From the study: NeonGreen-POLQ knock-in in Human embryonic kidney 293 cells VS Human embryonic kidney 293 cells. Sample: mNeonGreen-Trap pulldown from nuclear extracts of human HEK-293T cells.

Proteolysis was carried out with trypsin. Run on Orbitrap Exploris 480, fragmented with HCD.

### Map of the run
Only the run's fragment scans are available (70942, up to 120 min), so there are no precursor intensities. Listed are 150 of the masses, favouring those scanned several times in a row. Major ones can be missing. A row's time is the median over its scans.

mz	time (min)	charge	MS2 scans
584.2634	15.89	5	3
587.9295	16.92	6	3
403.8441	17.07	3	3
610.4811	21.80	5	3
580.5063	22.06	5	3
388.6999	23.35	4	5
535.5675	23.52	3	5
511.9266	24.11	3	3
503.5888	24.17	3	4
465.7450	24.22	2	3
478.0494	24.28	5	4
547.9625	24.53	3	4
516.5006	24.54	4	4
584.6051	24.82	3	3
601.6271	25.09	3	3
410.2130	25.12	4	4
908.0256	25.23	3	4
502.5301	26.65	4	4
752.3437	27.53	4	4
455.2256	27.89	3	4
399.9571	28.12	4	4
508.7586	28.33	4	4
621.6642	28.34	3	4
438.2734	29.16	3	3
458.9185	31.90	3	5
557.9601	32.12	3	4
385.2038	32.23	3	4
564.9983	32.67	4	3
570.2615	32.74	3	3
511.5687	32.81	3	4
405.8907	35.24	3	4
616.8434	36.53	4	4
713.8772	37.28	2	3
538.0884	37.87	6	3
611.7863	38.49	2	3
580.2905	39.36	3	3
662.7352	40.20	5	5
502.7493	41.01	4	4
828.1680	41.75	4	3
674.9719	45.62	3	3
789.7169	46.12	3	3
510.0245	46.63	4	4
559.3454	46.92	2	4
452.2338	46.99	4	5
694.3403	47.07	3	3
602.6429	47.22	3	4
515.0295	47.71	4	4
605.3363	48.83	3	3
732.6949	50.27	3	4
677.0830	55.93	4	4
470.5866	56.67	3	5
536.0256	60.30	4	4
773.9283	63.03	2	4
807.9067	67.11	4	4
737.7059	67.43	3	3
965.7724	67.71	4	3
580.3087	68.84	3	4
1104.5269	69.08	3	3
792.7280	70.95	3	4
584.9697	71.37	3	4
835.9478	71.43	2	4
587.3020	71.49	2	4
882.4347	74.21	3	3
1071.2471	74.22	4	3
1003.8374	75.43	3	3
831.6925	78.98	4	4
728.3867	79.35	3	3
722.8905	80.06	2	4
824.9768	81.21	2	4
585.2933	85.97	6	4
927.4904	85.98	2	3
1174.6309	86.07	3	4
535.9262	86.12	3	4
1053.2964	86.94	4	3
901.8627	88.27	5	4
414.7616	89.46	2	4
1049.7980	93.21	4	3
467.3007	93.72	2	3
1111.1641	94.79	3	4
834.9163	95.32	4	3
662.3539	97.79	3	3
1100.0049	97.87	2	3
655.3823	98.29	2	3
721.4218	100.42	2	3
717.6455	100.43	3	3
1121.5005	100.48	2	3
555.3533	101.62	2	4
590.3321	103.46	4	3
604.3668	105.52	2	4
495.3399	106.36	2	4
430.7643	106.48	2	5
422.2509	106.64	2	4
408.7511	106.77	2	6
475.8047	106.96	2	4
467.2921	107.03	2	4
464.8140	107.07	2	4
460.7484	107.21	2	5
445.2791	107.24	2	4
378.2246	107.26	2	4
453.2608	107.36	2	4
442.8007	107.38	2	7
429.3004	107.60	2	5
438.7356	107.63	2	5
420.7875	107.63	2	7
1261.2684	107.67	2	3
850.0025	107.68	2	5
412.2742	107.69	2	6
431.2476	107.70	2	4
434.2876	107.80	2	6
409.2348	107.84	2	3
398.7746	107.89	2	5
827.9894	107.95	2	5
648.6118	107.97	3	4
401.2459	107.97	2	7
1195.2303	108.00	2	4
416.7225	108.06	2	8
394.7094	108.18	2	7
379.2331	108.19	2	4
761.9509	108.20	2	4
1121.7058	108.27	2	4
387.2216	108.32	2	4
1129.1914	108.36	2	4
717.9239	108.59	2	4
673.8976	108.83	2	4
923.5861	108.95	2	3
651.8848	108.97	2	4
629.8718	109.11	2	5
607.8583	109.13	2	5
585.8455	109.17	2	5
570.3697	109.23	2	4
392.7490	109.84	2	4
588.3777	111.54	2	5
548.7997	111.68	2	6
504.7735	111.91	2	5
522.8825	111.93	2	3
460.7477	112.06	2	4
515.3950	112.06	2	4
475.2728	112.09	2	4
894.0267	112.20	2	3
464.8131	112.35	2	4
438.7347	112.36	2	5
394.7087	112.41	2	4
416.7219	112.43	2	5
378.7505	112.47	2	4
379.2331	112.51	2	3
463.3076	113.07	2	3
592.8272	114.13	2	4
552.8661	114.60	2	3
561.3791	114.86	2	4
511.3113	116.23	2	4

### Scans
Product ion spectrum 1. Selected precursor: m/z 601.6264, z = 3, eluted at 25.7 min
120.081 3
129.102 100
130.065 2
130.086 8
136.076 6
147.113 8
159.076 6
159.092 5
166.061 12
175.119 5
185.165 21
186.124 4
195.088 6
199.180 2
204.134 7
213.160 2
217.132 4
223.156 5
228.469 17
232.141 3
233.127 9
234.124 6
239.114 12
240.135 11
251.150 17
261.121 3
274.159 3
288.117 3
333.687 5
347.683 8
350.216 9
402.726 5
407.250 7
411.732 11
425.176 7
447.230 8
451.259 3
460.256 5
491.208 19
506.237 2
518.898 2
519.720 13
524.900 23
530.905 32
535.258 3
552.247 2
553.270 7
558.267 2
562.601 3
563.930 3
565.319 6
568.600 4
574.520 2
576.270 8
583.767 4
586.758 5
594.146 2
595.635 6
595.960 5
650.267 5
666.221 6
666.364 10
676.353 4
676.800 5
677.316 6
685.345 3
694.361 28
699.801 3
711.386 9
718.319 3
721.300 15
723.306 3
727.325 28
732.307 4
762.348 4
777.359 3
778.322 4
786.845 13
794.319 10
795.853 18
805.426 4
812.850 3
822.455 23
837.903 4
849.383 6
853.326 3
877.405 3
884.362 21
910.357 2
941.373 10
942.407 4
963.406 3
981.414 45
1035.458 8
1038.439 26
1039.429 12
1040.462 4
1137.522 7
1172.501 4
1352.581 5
Ion assignments: 129.102 [y1-H2O]; 130.086 [y1-NH3]; 136.076 [immonium Y]; 147.113 [y1]; 186.124 [y2-H2O]; 204.134 [y2]; 274.159 [b5-H2O++]; 288.117 [int(TGE)]; 347.683 [b6++]; 402.726 [b7-H2O++]; 407.250 [b3]; 411.732 [b7++]; 425.176 [int(HTGE)]; 460.256 [b8++]; 491.208 [y9++]; 565.319 [b5]; 666.364 [a6]; 676.353 [b6-H2O]; 694.361 [b6]; 721.300 [y7]; 805.426 [b7-NH3]; 822.455 [b7]; 884.362 [y8]; 963.406 [y9-H2O]; 981.414 [y9]
Top hit: RIHTGEKPYVCPDCGK (prob. 0.99)
Likely interfering peptide: IHGDKNVQNPEHGESWESQGR, 4+, precursor 601.78. Ions: 175.119 [y1]; 232.141 [y2]; 251.150 [b2]; 447.230 [y4]; 576.270 [y5]; 762.348 [y6]; 849.383 [y7]; 1172.501 [y10]

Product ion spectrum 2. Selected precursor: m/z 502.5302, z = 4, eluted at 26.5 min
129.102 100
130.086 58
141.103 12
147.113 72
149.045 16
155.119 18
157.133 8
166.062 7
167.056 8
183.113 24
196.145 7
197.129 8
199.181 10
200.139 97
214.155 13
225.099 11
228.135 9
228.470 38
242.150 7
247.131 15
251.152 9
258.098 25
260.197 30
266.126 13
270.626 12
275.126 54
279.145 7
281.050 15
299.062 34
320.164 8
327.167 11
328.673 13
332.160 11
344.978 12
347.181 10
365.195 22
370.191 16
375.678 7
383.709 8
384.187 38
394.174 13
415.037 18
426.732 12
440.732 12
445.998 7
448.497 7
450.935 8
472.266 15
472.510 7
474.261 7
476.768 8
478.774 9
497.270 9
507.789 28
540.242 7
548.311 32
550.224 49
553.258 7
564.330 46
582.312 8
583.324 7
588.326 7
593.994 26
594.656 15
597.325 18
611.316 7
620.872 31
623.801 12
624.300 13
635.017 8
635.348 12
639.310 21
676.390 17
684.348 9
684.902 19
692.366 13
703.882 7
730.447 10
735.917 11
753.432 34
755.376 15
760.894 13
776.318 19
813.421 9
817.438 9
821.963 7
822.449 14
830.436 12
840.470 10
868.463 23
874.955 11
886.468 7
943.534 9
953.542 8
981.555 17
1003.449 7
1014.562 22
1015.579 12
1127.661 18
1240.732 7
Ion assignments: 129.102 [y1-H2O]; 130.086 [y1-NH3]; 147.113 [y1]; 200.139 [a2]; 214.155 [int(QI-CO)]; 228.135 [b2]; 242.150 [int(QI)]; 247.131 [int(HH-CO)]; 251.152 [int(IH)]; 260.197 [y2]; 266.126 [int(HQ)]; 275.126 [int(HH)]; 320.164 [b5++]; 347.181 [b3-H2O]; 365.195 [b3]; 375.678 [b6-NH3++]; 384.187 [b6++]; 440.732 [b7++]; 472.266 [y8++]; 497.270 [b8++]; 507.789 [y9++]; 540.242 [int(HHHQ)]; 548.311 [y14+++]; 564.330 [y10++]; 593.994 [y15+++]; 611.316 [a5]; 620.872 [y11++]; 639.310 [b5]; 676.390 [y12-NH3++]; 684.902 [y12++]; 753.432 [y13++]; 813.421 [y7-NH3]; 817.438 [b14++]; 821.963 [y14++]; 830.436 [y7]; 943.534 [y8]; 1014.562 [y9]; 1127.661 [y10]; 1240.732 [y11]
Top hit: NIHHHQILAINRGENLK (prob. 0.99)

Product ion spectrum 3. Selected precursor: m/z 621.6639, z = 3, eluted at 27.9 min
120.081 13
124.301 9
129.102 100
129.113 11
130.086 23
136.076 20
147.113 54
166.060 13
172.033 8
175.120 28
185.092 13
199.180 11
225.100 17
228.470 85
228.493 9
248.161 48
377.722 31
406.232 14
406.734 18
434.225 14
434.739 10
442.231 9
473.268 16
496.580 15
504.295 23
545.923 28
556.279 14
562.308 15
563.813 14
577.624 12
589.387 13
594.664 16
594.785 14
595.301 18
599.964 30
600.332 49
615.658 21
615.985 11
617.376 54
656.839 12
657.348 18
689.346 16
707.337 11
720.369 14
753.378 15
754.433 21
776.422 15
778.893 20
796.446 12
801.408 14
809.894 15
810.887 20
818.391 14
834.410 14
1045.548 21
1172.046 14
Ion assignments: 129.102 [y1-H2O]; 129.113 [a1]; 130.086 [y1-NH3]; 136.076 [immonium Y]; 147.113 [y1]; 248.161 [y2]; 377.722 [b6++]; 406.232 [b7++]; 434.225 [y4]; 504.295 [b4]; 594.785 [b10++]; 600.332 [precursor-CH4SO+++]; 615.658 [precursor-H2O+++]; 615.985 [precursor-NH3+++]; 617.376 [b5]; 754.433 [b6]; 1045.548 [y10-CH4SO]
Top hit: RYLAIHGM(+15.99)ETLKGETK (prob. 0.99)

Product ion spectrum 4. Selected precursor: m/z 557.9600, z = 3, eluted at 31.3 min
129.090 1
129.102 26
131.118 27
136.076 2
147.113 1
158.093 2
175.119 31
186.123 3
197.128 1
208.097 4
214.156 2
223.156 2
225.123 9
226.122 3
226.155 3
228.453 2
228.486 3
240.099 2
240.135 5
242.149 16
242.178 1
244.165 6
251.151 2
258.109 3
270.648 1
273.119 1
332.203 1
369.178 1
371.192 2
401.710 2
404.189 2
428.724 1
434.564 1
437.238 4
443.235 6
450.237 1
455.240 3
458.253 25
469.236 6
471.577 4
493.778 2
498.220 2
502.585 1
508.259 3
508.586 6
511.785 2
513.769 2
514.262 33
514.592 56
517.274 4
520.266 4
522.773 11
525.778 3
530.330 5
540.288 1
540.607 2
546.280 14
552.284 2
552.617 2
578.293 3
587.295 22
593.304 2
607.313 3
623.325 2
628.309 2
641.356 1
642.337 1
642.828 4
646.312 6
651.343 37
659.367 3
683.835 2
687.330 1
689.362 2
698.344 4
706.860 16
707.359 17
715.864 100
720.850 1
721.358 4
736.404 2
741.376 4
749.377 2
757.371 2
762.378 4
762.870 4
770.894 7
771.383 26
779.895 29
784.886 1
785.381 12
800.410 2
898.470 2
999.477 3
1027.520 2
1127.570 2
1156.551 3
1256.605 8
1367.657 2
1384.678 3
Ion assignments: 158.093 [y1-NH3]; 175.119 [y1]; 214.156 [a2]; 225.123 [b2-NH3]; 240.099 [int(QE-H2O)]; 242.149 [b2]; 258.109 [int(QE)]; 273.119 [y2-NH3]; 371.192 [b3]; 401.710 [y6++]; 404.189 [y3]; 434.564 [y10+++]; 458.253 [y7++]; 513.769 [y8-H2O++]; 514.262 [y8-NH3++]; 517.274 [y4]; 520.266 [y12+++]; 522.773 [y8++]; 552.284 [precursor-NH3+++]; 552.617 [precursor-NH3+++ isotope]; 587.295 [y9++]; 628.309 [y5-H2O]; 642.337 [y10-H2O++]; 642.828 [y10-NH3++]; 646.312 [y5]; 651.343 [y10++]; 706.860 [y11-H2O++]; 707.359 [y11-NH3++]; 715.864 [y11++]; 749.377 [b12++]; 757.371 [b6]; 770.894 [y12-H2O++]; 771.383 [y12-NH3++]; 779.895 [y12++]; 785.381 [y6-NH3]; 898.470 [y7-NH3]; 1027.520 [y8-NH3]; 1156.551 [y9-NH3]
Top hit: LQEKEELRELNDR (prob. 0.99)
Likely interfering peptide: RTGQPM(+15.99)IHIYLDKETGKPK, 4+, precursor 557.80. Ions: 147.113 [y1]; 244.165 [y2]; 443.235 [b4]; 530.330 [y5]; 540.288 [b5]; 659.367 [y6]; 800.410 [b7]

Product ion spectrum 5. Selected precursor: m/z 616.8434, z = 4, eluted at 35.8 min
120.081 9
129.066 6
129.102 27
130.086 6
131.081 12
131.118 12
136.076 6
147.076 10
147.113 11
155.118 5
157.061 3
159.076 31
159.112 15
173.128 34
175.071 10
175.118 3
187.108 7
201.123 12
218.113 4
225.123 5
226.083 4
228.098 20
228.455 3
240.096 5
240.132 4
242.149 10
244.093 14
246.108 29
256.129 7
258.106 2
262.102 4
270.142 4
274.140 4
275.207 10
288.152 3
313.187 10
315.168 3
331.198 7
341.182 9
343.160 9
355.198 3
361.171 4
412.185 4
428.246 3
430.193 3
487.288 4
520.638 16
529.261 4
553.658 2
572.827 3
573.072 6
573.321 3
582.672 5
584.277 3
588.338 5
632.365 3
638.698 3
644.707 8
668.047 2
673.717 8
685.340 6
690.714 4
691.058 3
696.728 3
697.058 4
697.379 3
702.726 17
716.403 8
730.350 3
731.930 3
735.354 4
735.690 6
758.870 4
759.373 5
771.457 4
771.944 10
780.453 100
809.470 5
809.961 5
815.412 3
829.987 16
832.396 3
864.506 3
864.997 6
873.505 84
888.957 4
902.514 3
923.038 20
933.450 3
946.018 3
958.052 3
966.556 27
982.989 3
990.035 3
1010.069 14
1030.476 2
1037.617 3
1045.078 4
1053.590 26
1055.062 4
Ion assignments: 129.102 [y1-H2O]; 130.086 [y1-NH3]; 131.081 [a2]; 147.076 [int(SS-CO)]; 147.113 [y1]; 157.061 [int(SS-H2O)]; 159.076 [b2]; 159.112 [int(SV-CO)]; 173.128 [int(SI-CO)]; 175.071 [int(SS)]; 187.108 [int(SV)]; 201.123 [int(SI)]; 218.113 [a3]; 228.098 [b3-H2O]; 244.093 [int(SSS-H2O)]; 246.108 [b3]; 256.129 [int(SSV-H2O)]; 262.102 [int(SSS)]; 274.140 [int(SSV)]; 313.187 [y3-H2O]; 331.198 [y3]; 341.182 [b4-H2O]; 355.198 [int(KPE)]; 361.171 [int(SSSV)]; 428.246 [y4]; 520.638 [y14+++]; 553.658 [y15+++]; 582.672 [y16+++]; 632.365 [y11++]; 644.707 [y18+++]; 673.717 [y19+++]; 702.726 [y20+++]; 731.930 [y13++]; 771.944 [y14-NH3++]; 780.453 [y14++]; 829.987 [y15++]; 864.997 [y16-NH3++]; 873.505 [y16++]; 923.038 [y17++]; 966.556 [y18++]; 1010.069 [y19++]; 1037.617 [y9]; 1045.078 [y20-NH3++]; 1053.590 [y20++]
Top hit: TGSISSSVSVPAKPERRPSLPPSK (prob. 0.99)

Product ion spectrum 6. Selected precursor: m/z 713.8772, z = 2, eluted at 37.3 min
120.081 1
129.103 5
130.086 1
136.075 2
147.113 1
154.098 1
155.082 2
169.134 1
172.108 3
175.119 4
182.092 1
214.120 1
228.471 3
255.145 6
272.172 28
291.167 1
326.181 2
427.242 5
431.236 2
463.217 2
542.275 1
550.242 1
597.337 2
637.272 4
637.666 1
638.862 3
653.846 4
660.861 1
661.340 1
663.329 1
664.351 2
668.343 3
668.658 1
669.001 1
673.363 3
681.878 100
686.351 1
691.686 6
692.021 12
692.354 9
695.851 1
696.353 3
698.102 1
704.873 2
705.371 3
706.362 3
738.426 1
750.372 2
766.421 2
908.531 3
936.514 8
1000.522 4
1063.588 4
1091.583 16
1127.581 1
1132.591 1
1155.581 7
Ion assignments: 175.119 [y1]; 214.120 [b2]; 255.145 [y2-NH3]; 272.172 [y2]; 427.242 [b4]; 597.337 [y5-CH4SO]; 661.340 [y5]; 664.351 [y11++]; 681.878 [precursor-CH4SO++]; 704.873 [precursor-H2O++]; 705.371 [precursor-NH3++]; 738.426 [a7]; 766.421 [b7]; 936.514 [y8-CH4SO]; 1000.522 [y8]; 1091.583 [b10-CH4SO]; 1155.581 [b10]
Top hit: VNGRPLEM(+15.99)IEPR (prob. 0.99)

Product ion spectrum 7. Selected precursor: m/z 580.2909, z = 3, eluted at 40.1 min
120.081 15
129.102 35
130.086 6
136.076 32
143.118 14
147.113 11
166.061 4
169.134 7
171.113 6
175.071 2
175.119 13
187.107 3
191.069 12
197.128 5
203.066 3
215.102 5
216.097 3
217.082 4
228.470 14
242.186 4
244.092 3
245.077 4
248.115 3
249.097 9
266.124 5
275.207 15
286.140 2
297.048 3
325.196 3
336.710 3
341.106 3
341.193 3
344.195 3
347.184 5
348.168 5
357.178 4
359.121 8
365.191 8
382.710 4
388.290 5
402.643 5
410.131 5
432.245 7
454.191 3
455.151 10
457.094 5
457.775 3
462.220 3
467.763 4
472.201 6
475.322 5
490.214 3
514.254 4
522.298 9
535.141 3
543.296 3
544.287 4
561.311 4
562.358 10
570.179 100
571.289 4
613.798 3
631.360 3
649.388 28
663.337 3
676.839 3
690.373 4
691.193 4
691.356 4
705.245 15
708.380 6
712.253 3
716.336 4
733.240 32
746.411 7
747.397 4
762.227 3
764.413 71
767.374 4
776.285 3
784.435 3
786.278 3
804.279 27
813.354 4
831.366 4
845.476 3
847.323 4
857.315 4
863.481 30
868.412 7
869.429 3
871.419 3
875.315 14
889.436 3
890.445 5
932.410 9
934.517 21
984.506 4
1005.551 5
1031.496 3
Ion assignments: 136.076 [immonium Y]; 143.118 [a2]; 171.113 [b2]; 175.119 [y1]; 348.168 [y6-NH3++]
Top hit: GILGDWSNAISALYCR (prob. 0.60)

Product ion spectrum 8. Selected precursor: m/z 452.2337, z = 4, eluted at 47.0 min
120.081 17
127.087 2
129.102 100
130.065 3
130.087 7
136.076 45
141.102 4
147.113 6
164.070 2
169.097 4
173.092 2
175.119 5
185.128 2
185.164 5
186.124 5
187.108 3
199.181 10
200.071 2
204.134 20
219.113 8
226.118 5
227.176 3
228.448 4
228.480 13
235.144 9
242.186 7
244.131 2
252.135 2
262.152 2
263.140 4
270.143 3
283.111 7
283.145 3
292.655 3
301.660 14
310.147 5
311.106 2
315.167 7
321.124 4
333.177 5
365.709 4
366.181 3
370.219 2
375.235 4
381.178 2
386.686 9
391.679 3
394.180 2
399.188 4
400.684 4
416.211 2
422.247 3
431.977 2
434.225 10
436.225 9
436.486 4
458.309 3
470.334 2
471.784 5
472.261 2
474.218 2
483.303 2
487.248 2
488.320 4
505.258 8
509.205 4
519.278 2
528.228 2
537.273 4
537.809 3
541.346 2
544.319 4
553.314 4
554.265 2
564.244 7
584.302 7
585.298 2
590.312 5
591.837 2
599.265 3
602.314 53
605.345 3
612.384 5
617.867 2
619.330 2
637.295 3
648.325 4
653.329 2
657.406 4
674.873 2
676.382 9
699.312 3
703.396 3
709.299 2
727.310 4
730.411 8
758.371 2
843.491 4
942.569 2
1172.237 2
Ion assignments: 120.081 [immonium F]; 129.102 [y1-H2O]; 130.087 [y1-NH3]; 136.076 [immonium Y]; 141.102 [int(PA-CO)]; 147.113 [y1]; 169.097 [int(PA)]; 173.092 [int(AT)]; 186.124 [y2-H2O]; 187.108 [y2-NH3]; 204.134 [y2]; 235.144 [int(YV-CO)]; 242.186 [int(LK)]; 244.131 [y5-H2O++]; 252.135 [int(PAT-H2O)]; 263.140 [int(YV)]; 270.143 [int(PAT)]; 283.111 [a2]; 292.655 [y6-H2O++]; 301.660 [y6++]; 311.106 [b2]; 315.167 [y3-H2O]; 333.177 [y3]; 365.709 [y7++]; 399.188 [int(PATE)]; 416.211 [y4-H2O]; 422.247 [y8++]; 434.225 [y4]; 471.784 [y9++]; 487.248 [y5-H2O]; 505.258 [y5]; 509.205 [b4-CH4SO]; 544.319 [y10-H2O++]; 553.314 [y10++]; 554.265 [int(YFDK)]; 584.302 [y6-H2O]; 602.314 [y6]; 637.295 [b5-CH4SO]; 674.873 [y12++]; 730.411 [y7]; 843.491 [y8]; 942.569 [y9]
Top hit: M(+15.99)YFDKYVLKPATEGK (prob. 0.99)

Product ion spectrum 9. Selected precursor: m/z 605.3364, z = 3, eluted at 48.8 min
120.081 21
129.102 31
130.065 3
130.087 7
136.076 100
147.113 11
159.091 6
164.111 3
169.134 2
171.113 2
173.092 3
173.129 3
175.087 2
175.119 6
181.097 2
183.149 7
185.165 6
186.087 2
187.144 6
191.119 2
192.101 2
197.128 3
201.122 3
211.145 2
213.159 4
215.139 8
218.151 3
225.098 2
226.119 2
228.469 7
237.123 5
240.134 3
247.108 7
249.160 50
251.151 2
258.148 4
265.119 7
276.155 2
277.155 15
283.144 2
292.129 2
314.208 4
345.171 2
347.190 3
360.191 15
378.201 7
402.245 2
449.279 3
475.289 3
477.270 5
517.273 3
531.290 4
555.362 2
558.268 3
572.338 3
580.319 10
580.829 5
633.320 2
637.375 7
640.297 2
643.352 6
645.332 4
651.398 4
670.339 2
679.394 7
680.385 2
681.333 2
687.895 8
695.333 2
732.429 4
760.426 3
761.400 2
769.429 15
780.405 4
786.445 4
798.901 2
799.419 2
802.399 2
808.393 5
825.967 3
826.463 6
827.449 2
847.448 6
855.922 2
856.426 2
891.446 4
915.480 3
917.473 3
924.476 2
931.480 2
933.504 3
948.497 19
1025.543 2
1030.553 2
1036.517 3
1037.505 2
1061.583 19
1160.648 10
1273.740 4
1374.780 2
Ion assignments: 129.102 [y1-H2O]; 130.087 [y1-NH3]; 136.076 [immonium Y]; 147.113 [y1]; 185.165 [int(LV-CO)]; 187.144 [int(TL-CO)]; 197.128 [int(TL-H2O)]; 213.159 [int(LV)]; 215.139 [int(TL)]; 237.123 [int(YT-CO)]; 247.108 [int(YT-H2O)]; 249.160 [a2]; 258.148 [y2-H2O]; 265.119 [int(YT)]; 276.155 [y2]; 277.155 [b2]; 314.208 [int(TLV)]; 347.190 [y3]; 360.191 [int(LYT-H2O)]; 378.201 [int(LYT)]; 475.289 [y4]; 477.270 [int(YTLV)]; 531.290 [y9++]; 580.829 [y10++]; 637.375 [y11++]; 687.895 [y12++]; 732.429 [y6]; 760.426 [y13-H2O++]; 769.429 [y13++]; 825.967 [y14++]; 826.463 [y14++ isotope]; 847.448 [y7]; 931.480 [y8-NH3]; 948.497 [y8]; 1061.583 [y9]; 1160.648 [y10]; 1273.740 [y11]; 1374.780 [y12]
Top hit: YLYTLVITDKEKAEK (prob. 0.99)

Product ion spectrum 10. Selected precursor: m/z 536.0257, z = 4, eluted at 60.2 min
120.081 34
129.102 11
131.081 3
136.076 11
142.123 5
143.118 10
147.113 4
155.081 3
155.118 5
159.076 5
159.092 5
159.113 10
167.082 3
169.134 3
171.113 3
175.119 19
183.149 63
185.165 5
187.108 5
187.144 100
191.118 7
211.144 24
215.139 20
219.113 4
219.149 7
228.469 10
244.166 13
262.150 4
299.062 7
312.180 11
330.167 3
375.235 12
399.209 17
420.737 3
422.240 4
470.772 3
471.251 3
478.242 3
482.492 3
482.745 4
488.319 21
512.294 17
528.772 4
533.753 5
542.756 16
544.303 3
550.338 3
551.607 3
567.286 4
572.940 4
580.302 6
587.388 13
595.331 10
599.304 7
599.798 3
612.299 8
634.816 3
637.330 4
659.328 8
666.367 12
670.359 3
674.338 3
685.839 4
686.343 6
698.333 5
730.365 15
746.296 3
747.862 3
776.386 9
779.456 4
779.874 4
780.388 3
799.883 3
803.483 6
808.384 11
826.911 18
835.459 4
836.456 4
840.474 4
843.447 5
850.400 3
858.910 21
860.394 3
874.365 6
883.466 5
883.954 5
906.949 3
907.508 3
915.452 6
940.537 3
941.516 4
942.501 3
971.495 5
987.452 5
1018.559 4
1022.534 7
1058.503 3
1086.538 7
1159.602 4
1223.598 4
Ion assignments: 120.081 [immonium F]; 175.119 [y1]; 187.144 [a2]; 215.139 [b2]; 312.180 [y2]; 330.167 [y5++]; 399.209 [y3]; 482.492 [y17++++]; 482.745 [y17++++ isotope]; 512.294 [y4]; 572.940 [y15+++]; 580.302 [y10-CH4SO++]; 595.331 [y5-CH4SO]; 612.299 [y10++]; 659.328 [y5]; 666.367 [y6-CH4SO]; 685.839 [y11++]; 686.343 [y11++ isotope]; 730.365 [y6]; 776.386 [y14-CH4SO++]; 779.456 [y7-CH4SO]; 779.874 [y13++]; 808.384 [y14++]; 826.911 [y15-CH4SO++]; 843.447 [y7]; 850.400 [y15-NH3++]; 858.910 [y15++]; 906.949 [b17-NH3++]; 907.508 [y8-CH4SO]; 915.452 [b17++]; 971.495 [y8]; 1022.534 [y9-CH4SO]; 1086.538 [y9]; 1159.602 [y10-CH4SO]; 1223.598 [y10]
Top hit: TLPLTGSTFHDQIAM(+15.99)LSHR (prob. 0.99)

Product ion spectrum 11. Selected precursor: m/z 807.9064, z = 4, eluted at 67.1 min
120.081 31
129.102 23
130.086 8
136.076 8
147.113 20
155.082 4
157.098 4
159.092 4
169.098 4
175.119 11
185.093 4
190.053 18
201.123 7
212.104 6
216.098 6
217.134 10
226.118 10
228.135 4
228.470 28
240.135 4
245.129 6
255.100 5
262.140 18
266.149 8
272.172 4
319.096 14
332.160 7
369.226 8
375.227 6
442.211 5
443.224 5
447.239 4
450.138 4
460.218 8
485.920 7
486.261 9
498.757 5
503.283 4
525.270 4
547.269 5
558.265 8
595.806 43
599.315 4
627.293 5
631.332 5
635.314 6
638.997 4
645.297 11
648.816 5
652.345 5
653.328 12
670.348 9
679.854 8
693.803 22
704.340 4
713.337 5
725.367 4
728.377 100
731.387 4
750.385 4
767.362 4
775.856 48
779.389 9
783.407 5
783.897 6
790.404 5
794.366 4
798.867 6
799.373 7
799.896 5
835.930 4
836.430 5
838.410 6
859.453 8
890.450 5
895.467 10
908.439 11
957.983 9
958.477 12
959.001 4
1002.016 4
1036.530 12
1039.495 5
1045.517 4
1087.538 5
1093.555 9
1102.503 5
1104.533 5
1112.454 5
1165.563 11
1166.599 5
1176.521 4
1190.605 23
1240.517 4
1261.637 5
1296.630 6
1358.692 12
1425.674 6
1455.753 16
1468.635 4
Ion assignments: 120.081 [immonium F]; 129.102 [a2]; 155.082 [int(PG)]; 157.098 [b2]; 169.098 [int(AP)]; 175.119 [y1]; 185.093 [int(SP)]; 216.098 [int(TN)]; 217.134 [int(PF-CO)]; 226.118 [int(QP)]; 228.135 [int(NL)]; 245.129 [int(PF)]; 266.149 [int(PPA)]; 272.172 [y2]; 332.160 [int(SPF)]; 369.226 [y3]; 460.218 [int(QSPF)]; 485.920 [y13+++]; 498.757 [y8++]; 525.270 [b6-NH3]; 558.265 [int(PGAFGQ)]; 595.806 [y10++]; 599.315 [b7]; 631.332 [y11++]; 638.997 [y17+++]; 652.345 [b8-H2O]; 653.328 [b8-NH3]; 670.348 [b8]; 679.854 [y12++]; 728.377 [y13++]; 731.387 [y6]; 750.385 [b9-NH3]; 783.407 [y14-H2O++]; 783.897 [y14-NH3++]; 835.930 [y15++]; 836.430 [y15++ isotope]; 859.453 [y7]; 895.467 [b11]; 957.983 [y17++]; 958.477 [y17++ isotope]; 1093.555 [y9]; 1190.605 [y10]; 1261.637 [y11]; 1296.630 [b15-H2O]; 1358.692 [y12]; 1455.753 [y13]
Top hit: VGGTNLGAPGAFGQSPFSQPPAPPHQNTFPPR (prob. 0.99)

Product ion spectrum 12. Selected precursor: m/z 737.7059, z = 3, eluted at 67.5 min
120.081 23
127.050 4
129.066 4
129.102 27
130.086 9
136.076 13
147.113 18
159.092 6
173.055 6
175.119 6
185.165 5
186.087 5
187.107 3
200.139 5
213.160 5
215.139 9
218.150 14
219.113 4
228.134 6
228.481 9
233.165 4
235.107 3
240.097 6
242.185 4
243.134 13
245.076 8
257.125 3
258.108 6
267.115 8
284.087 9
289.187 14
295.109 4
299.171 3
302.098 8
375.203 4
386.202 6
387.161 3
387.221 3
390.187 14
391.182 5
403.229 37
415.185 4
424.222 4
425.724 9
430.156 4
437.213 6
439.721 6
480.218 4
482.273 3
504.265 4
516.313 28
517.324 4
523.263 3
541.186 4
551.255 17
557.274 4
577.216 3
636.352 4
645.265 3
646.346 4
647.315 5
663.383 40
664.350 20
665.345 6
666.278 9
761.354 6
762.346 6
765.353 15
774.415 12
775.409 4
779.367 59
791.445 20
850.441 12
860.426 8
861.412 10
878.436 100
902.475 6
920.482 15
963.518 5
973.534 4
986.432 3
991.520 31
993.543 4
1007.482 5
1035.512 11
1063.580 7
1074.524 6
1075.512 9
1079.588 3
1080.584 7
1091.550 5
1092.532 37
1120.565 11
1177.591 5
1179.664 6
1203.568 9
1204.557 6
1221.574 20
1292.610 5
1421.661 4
Ion assignments: 120.081 [immonium F]; 129.102 [y1-H2O]; 130.086 [y1-NH3]; 147.113 [y1]; 185.165 [int(VL-CO)]; 186.087 [int(NA)]; 200.139 [y2-H2O]; 213.160 [int(VL)]; 215.139 [int(LE-CO)]; 218.150 [y2]; 219.113 [b4++]; 228.134 [int(NI)]; 240.097 [int(EQ-H2O)]; 243.134 [int(LE)]; 257.125 [int(NAA)]; 258.108 [int(EQ)]; 289.187 [y3]; 299.171 [int(INA)]; 375.203 [int(FIN)]; 386.202 [y4-NH3]; 390.187 [b7++]; 403.229 [y4]; 430.156 [int(EGNE)]; 437.213 [b4]; 439.721 [b8++]; 480.218 [int(HNID)]; 516.313 [y5]; 523.263 [a5]; 551.255 [b5]; 647.315 [b6-NH3]; 663.383 [y6]; 761.354 [b7-H2O]; 762.346 [b7-NH3]; 774.415 [y7-NH3]; 779.367 [b7]; 791.445 [y7]; 850.441 [a8]; 860.426 [b8-H2O]; 861.412 [b8-NH3]; 878.436 [b8]; 902.475 [y8-H2O]; 920.482 [y8]; 963.518 [a9]; 991.520 [b9]; 1074.524 [y10-NH3]; 1091.550 [y10]; 1120.565 [b10]; 1177.591 [b11]; 1203.568 [y11-NH3]
Top hit: LGEHNIDVLEGNEQFINAAK (prob. 0.99)

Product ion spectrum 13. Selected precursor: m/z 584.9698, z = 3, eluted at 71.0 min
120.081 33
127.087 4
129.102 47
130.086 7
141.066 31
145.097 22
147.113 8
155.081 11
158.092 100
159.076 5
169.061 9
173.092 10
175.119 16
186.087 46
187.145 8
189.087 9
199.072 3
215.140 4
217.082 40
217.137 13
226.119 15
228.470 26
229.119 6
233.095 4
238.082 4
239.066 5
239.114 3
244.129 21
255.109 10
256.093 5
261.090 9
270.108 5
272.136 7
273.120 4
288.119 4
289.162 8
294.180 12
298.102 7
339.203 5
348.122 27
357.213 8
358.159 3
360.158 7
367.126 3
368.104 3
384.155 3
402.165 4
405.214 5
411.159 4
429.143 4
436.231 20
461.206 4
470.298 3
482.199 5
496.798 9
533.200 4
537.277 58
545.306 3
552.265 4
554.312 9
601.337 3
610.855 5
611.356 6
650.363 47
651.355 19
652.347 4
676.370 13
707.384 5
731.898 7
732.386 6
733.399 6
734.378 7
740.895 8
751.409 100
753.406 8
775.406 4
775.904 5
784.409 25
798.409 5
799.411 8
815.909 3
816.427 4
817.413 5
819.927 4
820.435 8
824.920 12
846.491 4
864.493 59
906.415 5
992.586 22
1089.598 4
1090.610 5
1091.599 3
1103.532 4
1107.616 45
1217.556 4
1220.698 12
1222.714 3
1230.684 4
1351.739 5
Ion assignments: 120.081 [immonium F]; 141.066 [int(AS-H2O)]; 158.092 [a2]; 159.076 [int(AS)]; 169.061 [b2-NH3]; 175.119 [y1]; 186.087 [b2]; 187.145 [int(LT-CO)]; 189.087 [int(SE-CO)]; 199.072 [int(SE-H2O)]; 215.140 [int(LT)]; 217.082 [int(SE)]; 229.119 [int(ID)]; 233.095 [int(EM-CO)]; 244.129 [int(DK)]; 255.109 [b3-H2O]; 256.093 [b3-NH3]; 261.090 [int(EM)]; 270.108 [int(ASE-H2O)]; 272.136 [y2-NH3]; 273.120 [b3]; 288.119 [int(ASE)]; 289.162 [y2]; 348.122 [int(SEM)]; 357.213 [int(IDK)]; 360.158 [int(MID)]; 384.155 [b4-H2O]; 402.165 [b4]; 436.231 [y3]; 461.206 [int(SEMI)]; 470.298 [int(IDKL)]; 496.798 [y8++]; 533.200 [b5]; 537.277 [y4]; 545.306 [y9-H2O++]; 554.312 [y9++]; 610.855 [y10++]; 611.356 [y10++ isotope]; 650.363 [y5]; 676.370 [y11++]; 731.898 [y12-H2O++]; 732.386 [y12-NH3++]; 733.399 [y6-H2O]; 734.378 [y6-NH3]; 740.895 [y12++]; 751.409 [y6]; 775.406 [y13-H2O++]; 775.904 [y13-NH3++]; 784.409 [y13++]; 819.927 [y14++]; 820.435 [y14++ isotope]; 846.491 [y7-H2O]; 864.493 [y7]; 992.586 [y8]; 1089.598 [y9-H2O]; 1090.610 [y9-H2O isotope]; 1103.532 [b10]; 1107.616 [y9]; 1220.698 [y10]; 1351.739 [y11]
Top hit: NASEMIDKLTLTFNR (prob. 0.99)

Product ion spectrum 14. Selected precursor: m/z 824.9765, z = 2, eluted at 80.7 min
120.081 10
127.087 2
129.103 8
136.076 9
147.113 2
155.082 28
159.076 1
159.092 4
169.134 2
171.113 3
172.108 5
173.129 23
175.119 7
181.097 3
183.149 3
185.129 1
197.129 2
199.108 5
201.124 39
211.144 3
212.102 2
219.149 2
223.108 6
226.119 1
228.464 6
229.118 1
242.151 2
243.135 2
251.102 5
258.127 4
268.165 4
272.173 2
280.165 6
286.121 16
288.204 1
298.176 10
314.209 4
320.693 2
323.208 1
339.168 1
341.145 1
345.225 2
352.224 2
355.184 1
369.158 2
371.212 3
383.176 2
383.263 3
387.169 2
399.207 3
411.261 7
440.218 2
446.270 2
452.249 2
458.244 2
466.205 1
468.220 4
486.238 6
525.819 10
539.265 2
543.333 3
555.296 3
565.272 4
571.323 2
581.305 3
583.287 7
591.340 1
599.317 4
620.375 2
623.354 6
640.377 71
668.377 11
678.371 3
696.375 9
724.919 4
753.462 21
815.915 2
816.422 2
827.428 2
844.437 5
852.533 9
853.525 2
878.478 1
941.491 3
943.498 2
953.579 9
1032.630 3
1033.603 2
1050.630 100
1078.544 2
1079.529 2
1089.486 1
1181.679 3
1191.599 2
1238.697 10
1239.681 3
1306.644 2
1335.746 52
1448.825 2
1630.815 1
Ion assignments: 127.087 [int(PG-CO)]; 155.082 [int(PG)]; 171.113 [int(GL)]; 173.129 [a2]; 175.119 [y1]; 181.097 [int(PT-H2O)]; 183.149 [int(IP-CO)]; 199.108 [int(PT)]; 201.124 [b2]; 211.144 [int(IP)]; 268.165 [int(IPG)]; 280.165 [int(PTV-H2O)]; 286.121 [int(PGM)]; 298.176 [int(PTV)]; 314.209 [b3]; 383.176 [int(PGMP)]; 383.263 [a4]; 387.169 [int(GMPT)]; 399.207 [int(IPGM)]; 411.261 [b4]; 446.270 [y4]; 525.819 [y10++]; 591.340 [y11++]; 599.317 [b6]; 623.354 [y6-NH3]; 640.377 [y6]; 668.377 [y13++]; 678.371 [b7-H2O]; 696.375 [b7]; 724.919 [y14++]; 753.462 [y7]; 852.533 [y8]; 878.478 [b9-H2O]; 953.579 [y9]; 1032.630 [y10-H2O]; 1033.603 [y10-NH3]; 1050.630 [y10]; 1181.679 [y11]; 1238.697 [y12]; 1335.746 [y13]; 1448.825 [y14]
Top hit: TVIPGMPTVIPPGLTR (prob. 0.99)

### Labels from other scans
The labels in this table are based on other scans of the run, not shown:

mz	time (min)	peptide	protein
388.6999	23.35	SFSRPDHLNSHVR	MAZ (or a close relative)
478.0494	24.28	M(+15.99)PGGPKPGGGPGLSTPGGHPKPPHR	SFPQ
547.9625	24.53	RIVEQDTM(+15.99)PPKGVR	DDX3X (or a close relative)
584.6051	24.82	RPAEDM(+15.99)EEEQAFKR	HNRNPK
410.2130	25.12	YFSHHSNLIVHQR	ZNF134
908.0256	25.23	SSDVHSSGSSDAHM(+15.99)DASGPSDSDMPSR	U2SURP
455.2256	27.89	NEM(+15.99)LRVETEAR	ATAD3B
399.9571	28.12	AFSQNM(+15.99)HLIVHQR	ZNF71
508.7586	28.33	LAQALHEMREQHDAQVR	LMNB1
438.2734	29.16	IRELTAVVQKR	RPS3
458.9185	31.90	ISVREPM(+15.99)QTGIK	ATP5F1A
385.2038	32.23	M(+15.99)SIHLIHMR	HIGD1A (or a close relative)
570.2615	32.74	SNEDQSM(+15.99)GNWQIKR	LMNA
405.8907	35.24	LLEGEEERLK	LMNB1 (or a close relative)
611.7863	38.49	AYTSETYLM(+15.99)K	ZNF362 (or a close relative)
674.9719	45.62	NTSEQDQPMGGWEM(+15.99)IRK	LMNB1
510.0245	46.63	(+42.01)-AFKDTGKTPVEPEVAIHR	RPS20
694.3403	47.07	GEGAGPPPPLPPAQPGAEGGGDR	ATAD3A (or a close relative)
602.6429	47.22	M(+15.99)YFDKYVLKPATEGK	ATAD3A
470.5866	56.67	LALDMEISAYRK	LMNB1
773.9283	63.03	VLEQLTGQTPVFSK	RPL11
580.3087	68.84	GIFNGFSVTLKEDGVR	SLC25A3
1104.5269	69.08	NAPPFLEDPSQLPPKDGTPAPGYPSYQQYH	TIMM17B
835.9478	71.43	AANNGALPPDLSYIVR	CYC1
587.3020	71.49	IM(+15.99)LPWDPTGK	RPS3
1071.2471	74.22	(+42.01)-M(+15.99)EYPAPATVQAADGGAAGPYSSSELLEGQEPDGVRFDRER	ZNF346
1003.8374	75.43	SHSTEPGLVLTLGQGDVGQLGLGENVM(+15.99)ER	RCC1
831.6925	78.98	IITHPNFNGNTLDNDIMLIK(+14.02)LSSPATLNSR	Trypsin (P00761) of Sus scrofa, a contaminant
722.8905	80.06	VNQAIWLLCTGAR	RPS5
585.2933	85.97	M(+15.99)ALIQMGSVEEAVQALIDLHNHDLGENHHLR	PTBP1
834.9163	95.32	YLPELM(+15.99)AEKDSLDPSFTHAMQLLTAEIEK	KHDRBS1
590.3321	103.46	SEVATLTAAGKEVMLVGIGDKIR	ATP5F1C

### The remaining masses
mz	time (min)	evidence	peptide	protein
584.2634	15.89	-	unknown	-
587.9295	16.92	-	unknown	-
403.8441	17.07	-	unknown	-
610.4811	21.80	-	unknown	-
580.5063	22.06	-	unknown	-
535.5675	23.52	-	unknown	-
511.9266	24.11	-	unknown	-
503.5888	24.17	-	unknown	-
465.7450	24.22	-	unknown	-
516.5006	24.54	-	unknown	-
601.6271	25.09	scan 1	RIHTGEKPYVCPDCGK	REPIN1
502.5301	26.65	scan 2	NIHHHQILAINRGENLK	SRBD1
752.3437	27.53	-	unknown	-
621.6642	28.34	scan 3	RYLAIHGM(+15.99)ETLKGETK	ZNF346
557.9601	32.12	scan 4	LQEKEELRELNDR	LMNB1 (or a close relative)
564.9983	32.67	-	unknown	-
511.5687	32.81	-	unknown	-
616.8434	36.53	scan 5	TGSISSSVSVPAKPERRPSLPPSK	ZC3H14
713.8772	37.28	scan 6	VNGRPLEM(+15.99)IEPR	RPS16
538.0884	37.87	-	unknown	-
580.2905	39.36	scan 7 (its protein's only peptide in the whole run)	GILGDWSNAISALYCR (uncertain)	SYCN, if the peptide is right (rests on one peptide)
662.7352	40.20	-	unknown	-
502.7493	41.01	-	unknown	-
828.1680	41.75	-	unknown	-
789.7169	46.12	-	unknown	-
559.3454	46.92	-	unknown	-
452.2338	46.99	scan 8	M(+15.99)YFDKYVLKPATEGK	ATAD3A
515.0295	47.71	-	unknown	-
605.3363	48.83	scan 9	YLYTLVITDKEKAEK	RPL38
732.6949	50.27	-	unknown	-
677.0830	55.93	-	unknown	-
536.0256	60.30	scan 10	TLPLTGSTFHDQIAM(+15.99)LSHR	ADAR
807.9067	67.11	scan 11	VGGTNLGAPGAFGQSPFSQPPAPPHQNTFPPR	FUBP3
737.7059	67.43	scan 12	LGEHNIDVLEGNEQFINAAK	Trypsin (P00761) of Sus scrofa, a contaminant
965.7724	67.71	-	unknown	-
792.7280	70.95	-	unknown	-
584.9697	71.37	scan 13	NASEMIDKLTLTFNR	ATP5F1C
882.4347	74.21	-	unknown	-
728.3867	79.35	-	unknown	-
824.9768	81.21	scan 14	TVIPGMPTVIPPGLTR	SF1
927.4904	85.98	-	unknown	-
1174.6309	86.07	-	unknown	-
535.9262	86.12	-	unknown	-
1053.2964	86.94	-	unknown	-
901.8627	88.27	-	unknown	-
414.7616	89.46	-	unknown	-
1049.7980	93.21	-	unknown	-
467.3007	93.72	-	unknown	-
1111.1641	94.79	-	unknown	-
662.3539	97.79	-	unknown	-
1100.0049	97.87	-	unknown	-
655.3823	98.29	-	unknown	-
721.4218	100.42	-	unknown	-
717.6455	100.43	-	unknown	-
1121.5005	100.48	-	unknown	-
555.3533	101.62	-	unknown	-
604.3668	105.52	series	likely a PEG-type polymer or detergent, one of a series 44.026 Da apart in neutral mass	-
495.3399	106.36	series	likely a PEG-type polymer or detergent, one of a series 44.026 Da apart in neutral mass	-
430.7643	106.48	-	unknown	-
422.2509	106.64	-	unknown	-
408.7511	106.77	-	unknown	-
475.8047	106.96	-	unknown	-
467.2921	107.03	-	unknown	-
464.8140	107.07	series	likely a PEG-type polymer or detergent, one of a series 44.026 Da apart in neutral mass	-
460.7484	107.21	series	likely a PEG-type polymer or detergent, one of a series 44.026 Da apart in neutral mass	-
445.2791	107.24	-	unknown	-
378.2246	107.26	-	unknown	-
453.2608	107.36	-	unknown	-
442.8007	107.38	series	likely a PEG-type polymer or detergent, one of a series 44.026 Da apart in neutral mass	-
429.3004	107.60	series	likely a PEG-type polymer or detergent, one of a series 44.026 Da apart in neutral mass	-
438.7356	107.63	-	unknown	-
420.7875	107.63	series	likely a PEG-type polymer or detergent, one of a series 44.026 Da apart in neutral mass	-
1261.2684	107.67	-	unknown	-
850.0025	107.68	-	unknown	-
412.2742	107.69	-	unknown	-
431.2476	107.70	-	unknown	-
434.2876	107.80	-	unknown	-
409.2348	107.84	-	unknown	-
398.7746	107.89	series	likely a PEG-type polymer or detergent, one of a series 44.026 Da apart in neutral mass	-
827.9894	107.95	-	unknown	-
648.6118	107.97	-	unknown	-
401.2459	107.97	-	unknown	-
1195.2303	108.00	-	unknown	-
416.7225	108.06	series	likely a PEG-type polymer or detergent, one of a series 44.026 Da apart in neutral mass	-
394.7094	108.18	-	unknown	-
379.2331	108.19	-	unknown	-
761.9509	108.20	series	likely a PEG-type polymer or detergent, one of a series 44.026 Da apart in neutral mass	-
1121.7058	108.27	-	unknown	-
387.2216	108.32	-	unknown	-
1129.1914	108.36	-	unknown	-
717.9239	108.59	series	likely a PEG-type polymer or detergent, one of a series 44.026 Da apart in neutral mass	-
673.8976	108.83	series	likely a PEG-type polymer or detergent, one of a series 44.026 Da apart in neutral mass	-
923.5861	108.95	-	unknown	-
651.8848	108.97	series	likely a PEG-type polymer or detergent, one of a series 44.026 Da apart in neutral mass	-
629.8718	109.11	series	likely a PEG-type polymer or detergent, one of a series 44.026 Da apart in neutral mass	-
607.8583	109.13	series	likely a PEG-type polymer or detergent, one of a series 44.026 Da apart in neutral mass	-
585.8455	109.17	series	likely a PEG-type polymer or detergent, one of a series 44.026 Da apart in neutral mass	-
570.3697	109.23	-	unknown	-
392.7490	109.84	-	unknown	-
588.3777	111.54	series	likely a PEG-type polymer or detergent, one of a series 44.026 Da apart in neutral mass	-
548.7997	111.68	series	likely a PEG-type polymer or detergent, one of a series 44.026 Da apart in neutral mass	-
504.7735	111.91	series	likely a PEG-type polymer or detergent, one of a series 44.026 Da apart in neutral mass	-
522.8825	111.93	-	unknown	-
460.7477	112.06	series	likely a PEG-type polymer or detergent, one of a series 44.026 Da apart in neutral mass	-
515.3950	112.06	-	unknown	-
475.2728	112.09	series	likely a PEG-type polymer or detergent, one of a series 44.026 Da apart in neutral mass	-
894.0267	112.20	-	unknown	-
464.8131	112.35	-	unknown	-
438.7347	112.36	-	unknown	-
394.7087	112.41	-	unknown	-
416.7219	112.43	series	likely a PEG-type polymer or detergent, one of a series 44.026 Da apart in neutral mass	-
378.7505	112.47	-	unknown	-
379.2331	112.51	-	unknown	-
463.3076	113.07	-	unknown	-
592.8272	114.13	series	likely a PEG-type polymer or detergent, one of a series 44.026 Da apart in neutral mass	-
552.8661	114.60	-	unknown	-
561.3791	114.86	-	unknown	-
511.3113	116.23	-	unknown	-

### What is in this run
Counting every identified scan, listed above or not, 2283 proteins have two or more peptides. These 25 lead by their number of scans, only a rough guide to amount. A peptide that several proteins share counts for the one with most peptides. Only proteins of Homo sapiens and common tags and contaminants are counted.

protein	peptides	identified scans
ADP/ATP translocase 2 (SLC25A5, P05141)	68	474
Lamin-B1 (LMNB1, P20700)	86	316
Double-stranded RNA-specific adenosine deaminase (ADAR, P55265)	108	276
ATPase family AAA domain-containing protein 3A (ATAD3A, Q9NVI7)	65	210
Heterogeneous nuclear ribonucleoprotein H (HNRNPH1, P31943)	40	198
Probable ATP-dependent RNA helicase DDX5 (DDX5, P17844)	65	194
Proliferation marker protein Ki-67 (MKI67, P46013)	127	191
Isoform 2 of Myc-associated zinc finger protein (MAZ, P56270-2)	30	174
Polypyrimidine tract-binding protein 1 (PTBP1, P26599)	43	152
DNA-dependent protein kinase catalytic subunit (PRKDC, P78527)	122	150
E3 SUMO-protein ligase RanBP2 (RANBP2, P49792)	106	149
Kinesin-like protein KIF22 (KIF22, Q14807)	57	127
Prelamin-A/C (LMNA, P02545)	68	121
Non-POU domain-containing octamer-binding protein (NONO, Q15233)	38	117
Midasin (MDN1, Q9NU22)	93	115
Lamin-B2 (LMNB2, Q03252)	55	114
Small ribosomal subunit protein uS3 (RPS3, P23396)	40	112
Zinc finger CCCH domain-containing protein 14 (ZC3H14, Q6PJT7)	48	108
Small ribosomal subunit protein eS4, X isoform (RPS4X, P62701)	46	105
DNA replication licensing factor MCM5 (MCM5, P33992)	46	105
RNA cytidine acetyltransferase (NAT10, Q9H0A0)	53	104
ATP-dependent RNA helicase DDX3X (DDX3X, O00571)	53	103
Heterogeneous nuclear ribonucleoprotein L (HNRNPL, P14866)	35	99
Actin, cytoplasmic 2 (ACTG1, P63261)	28	96
Splicing factor, proline- and glutamine-rich (SFPQ, P23246)	36	95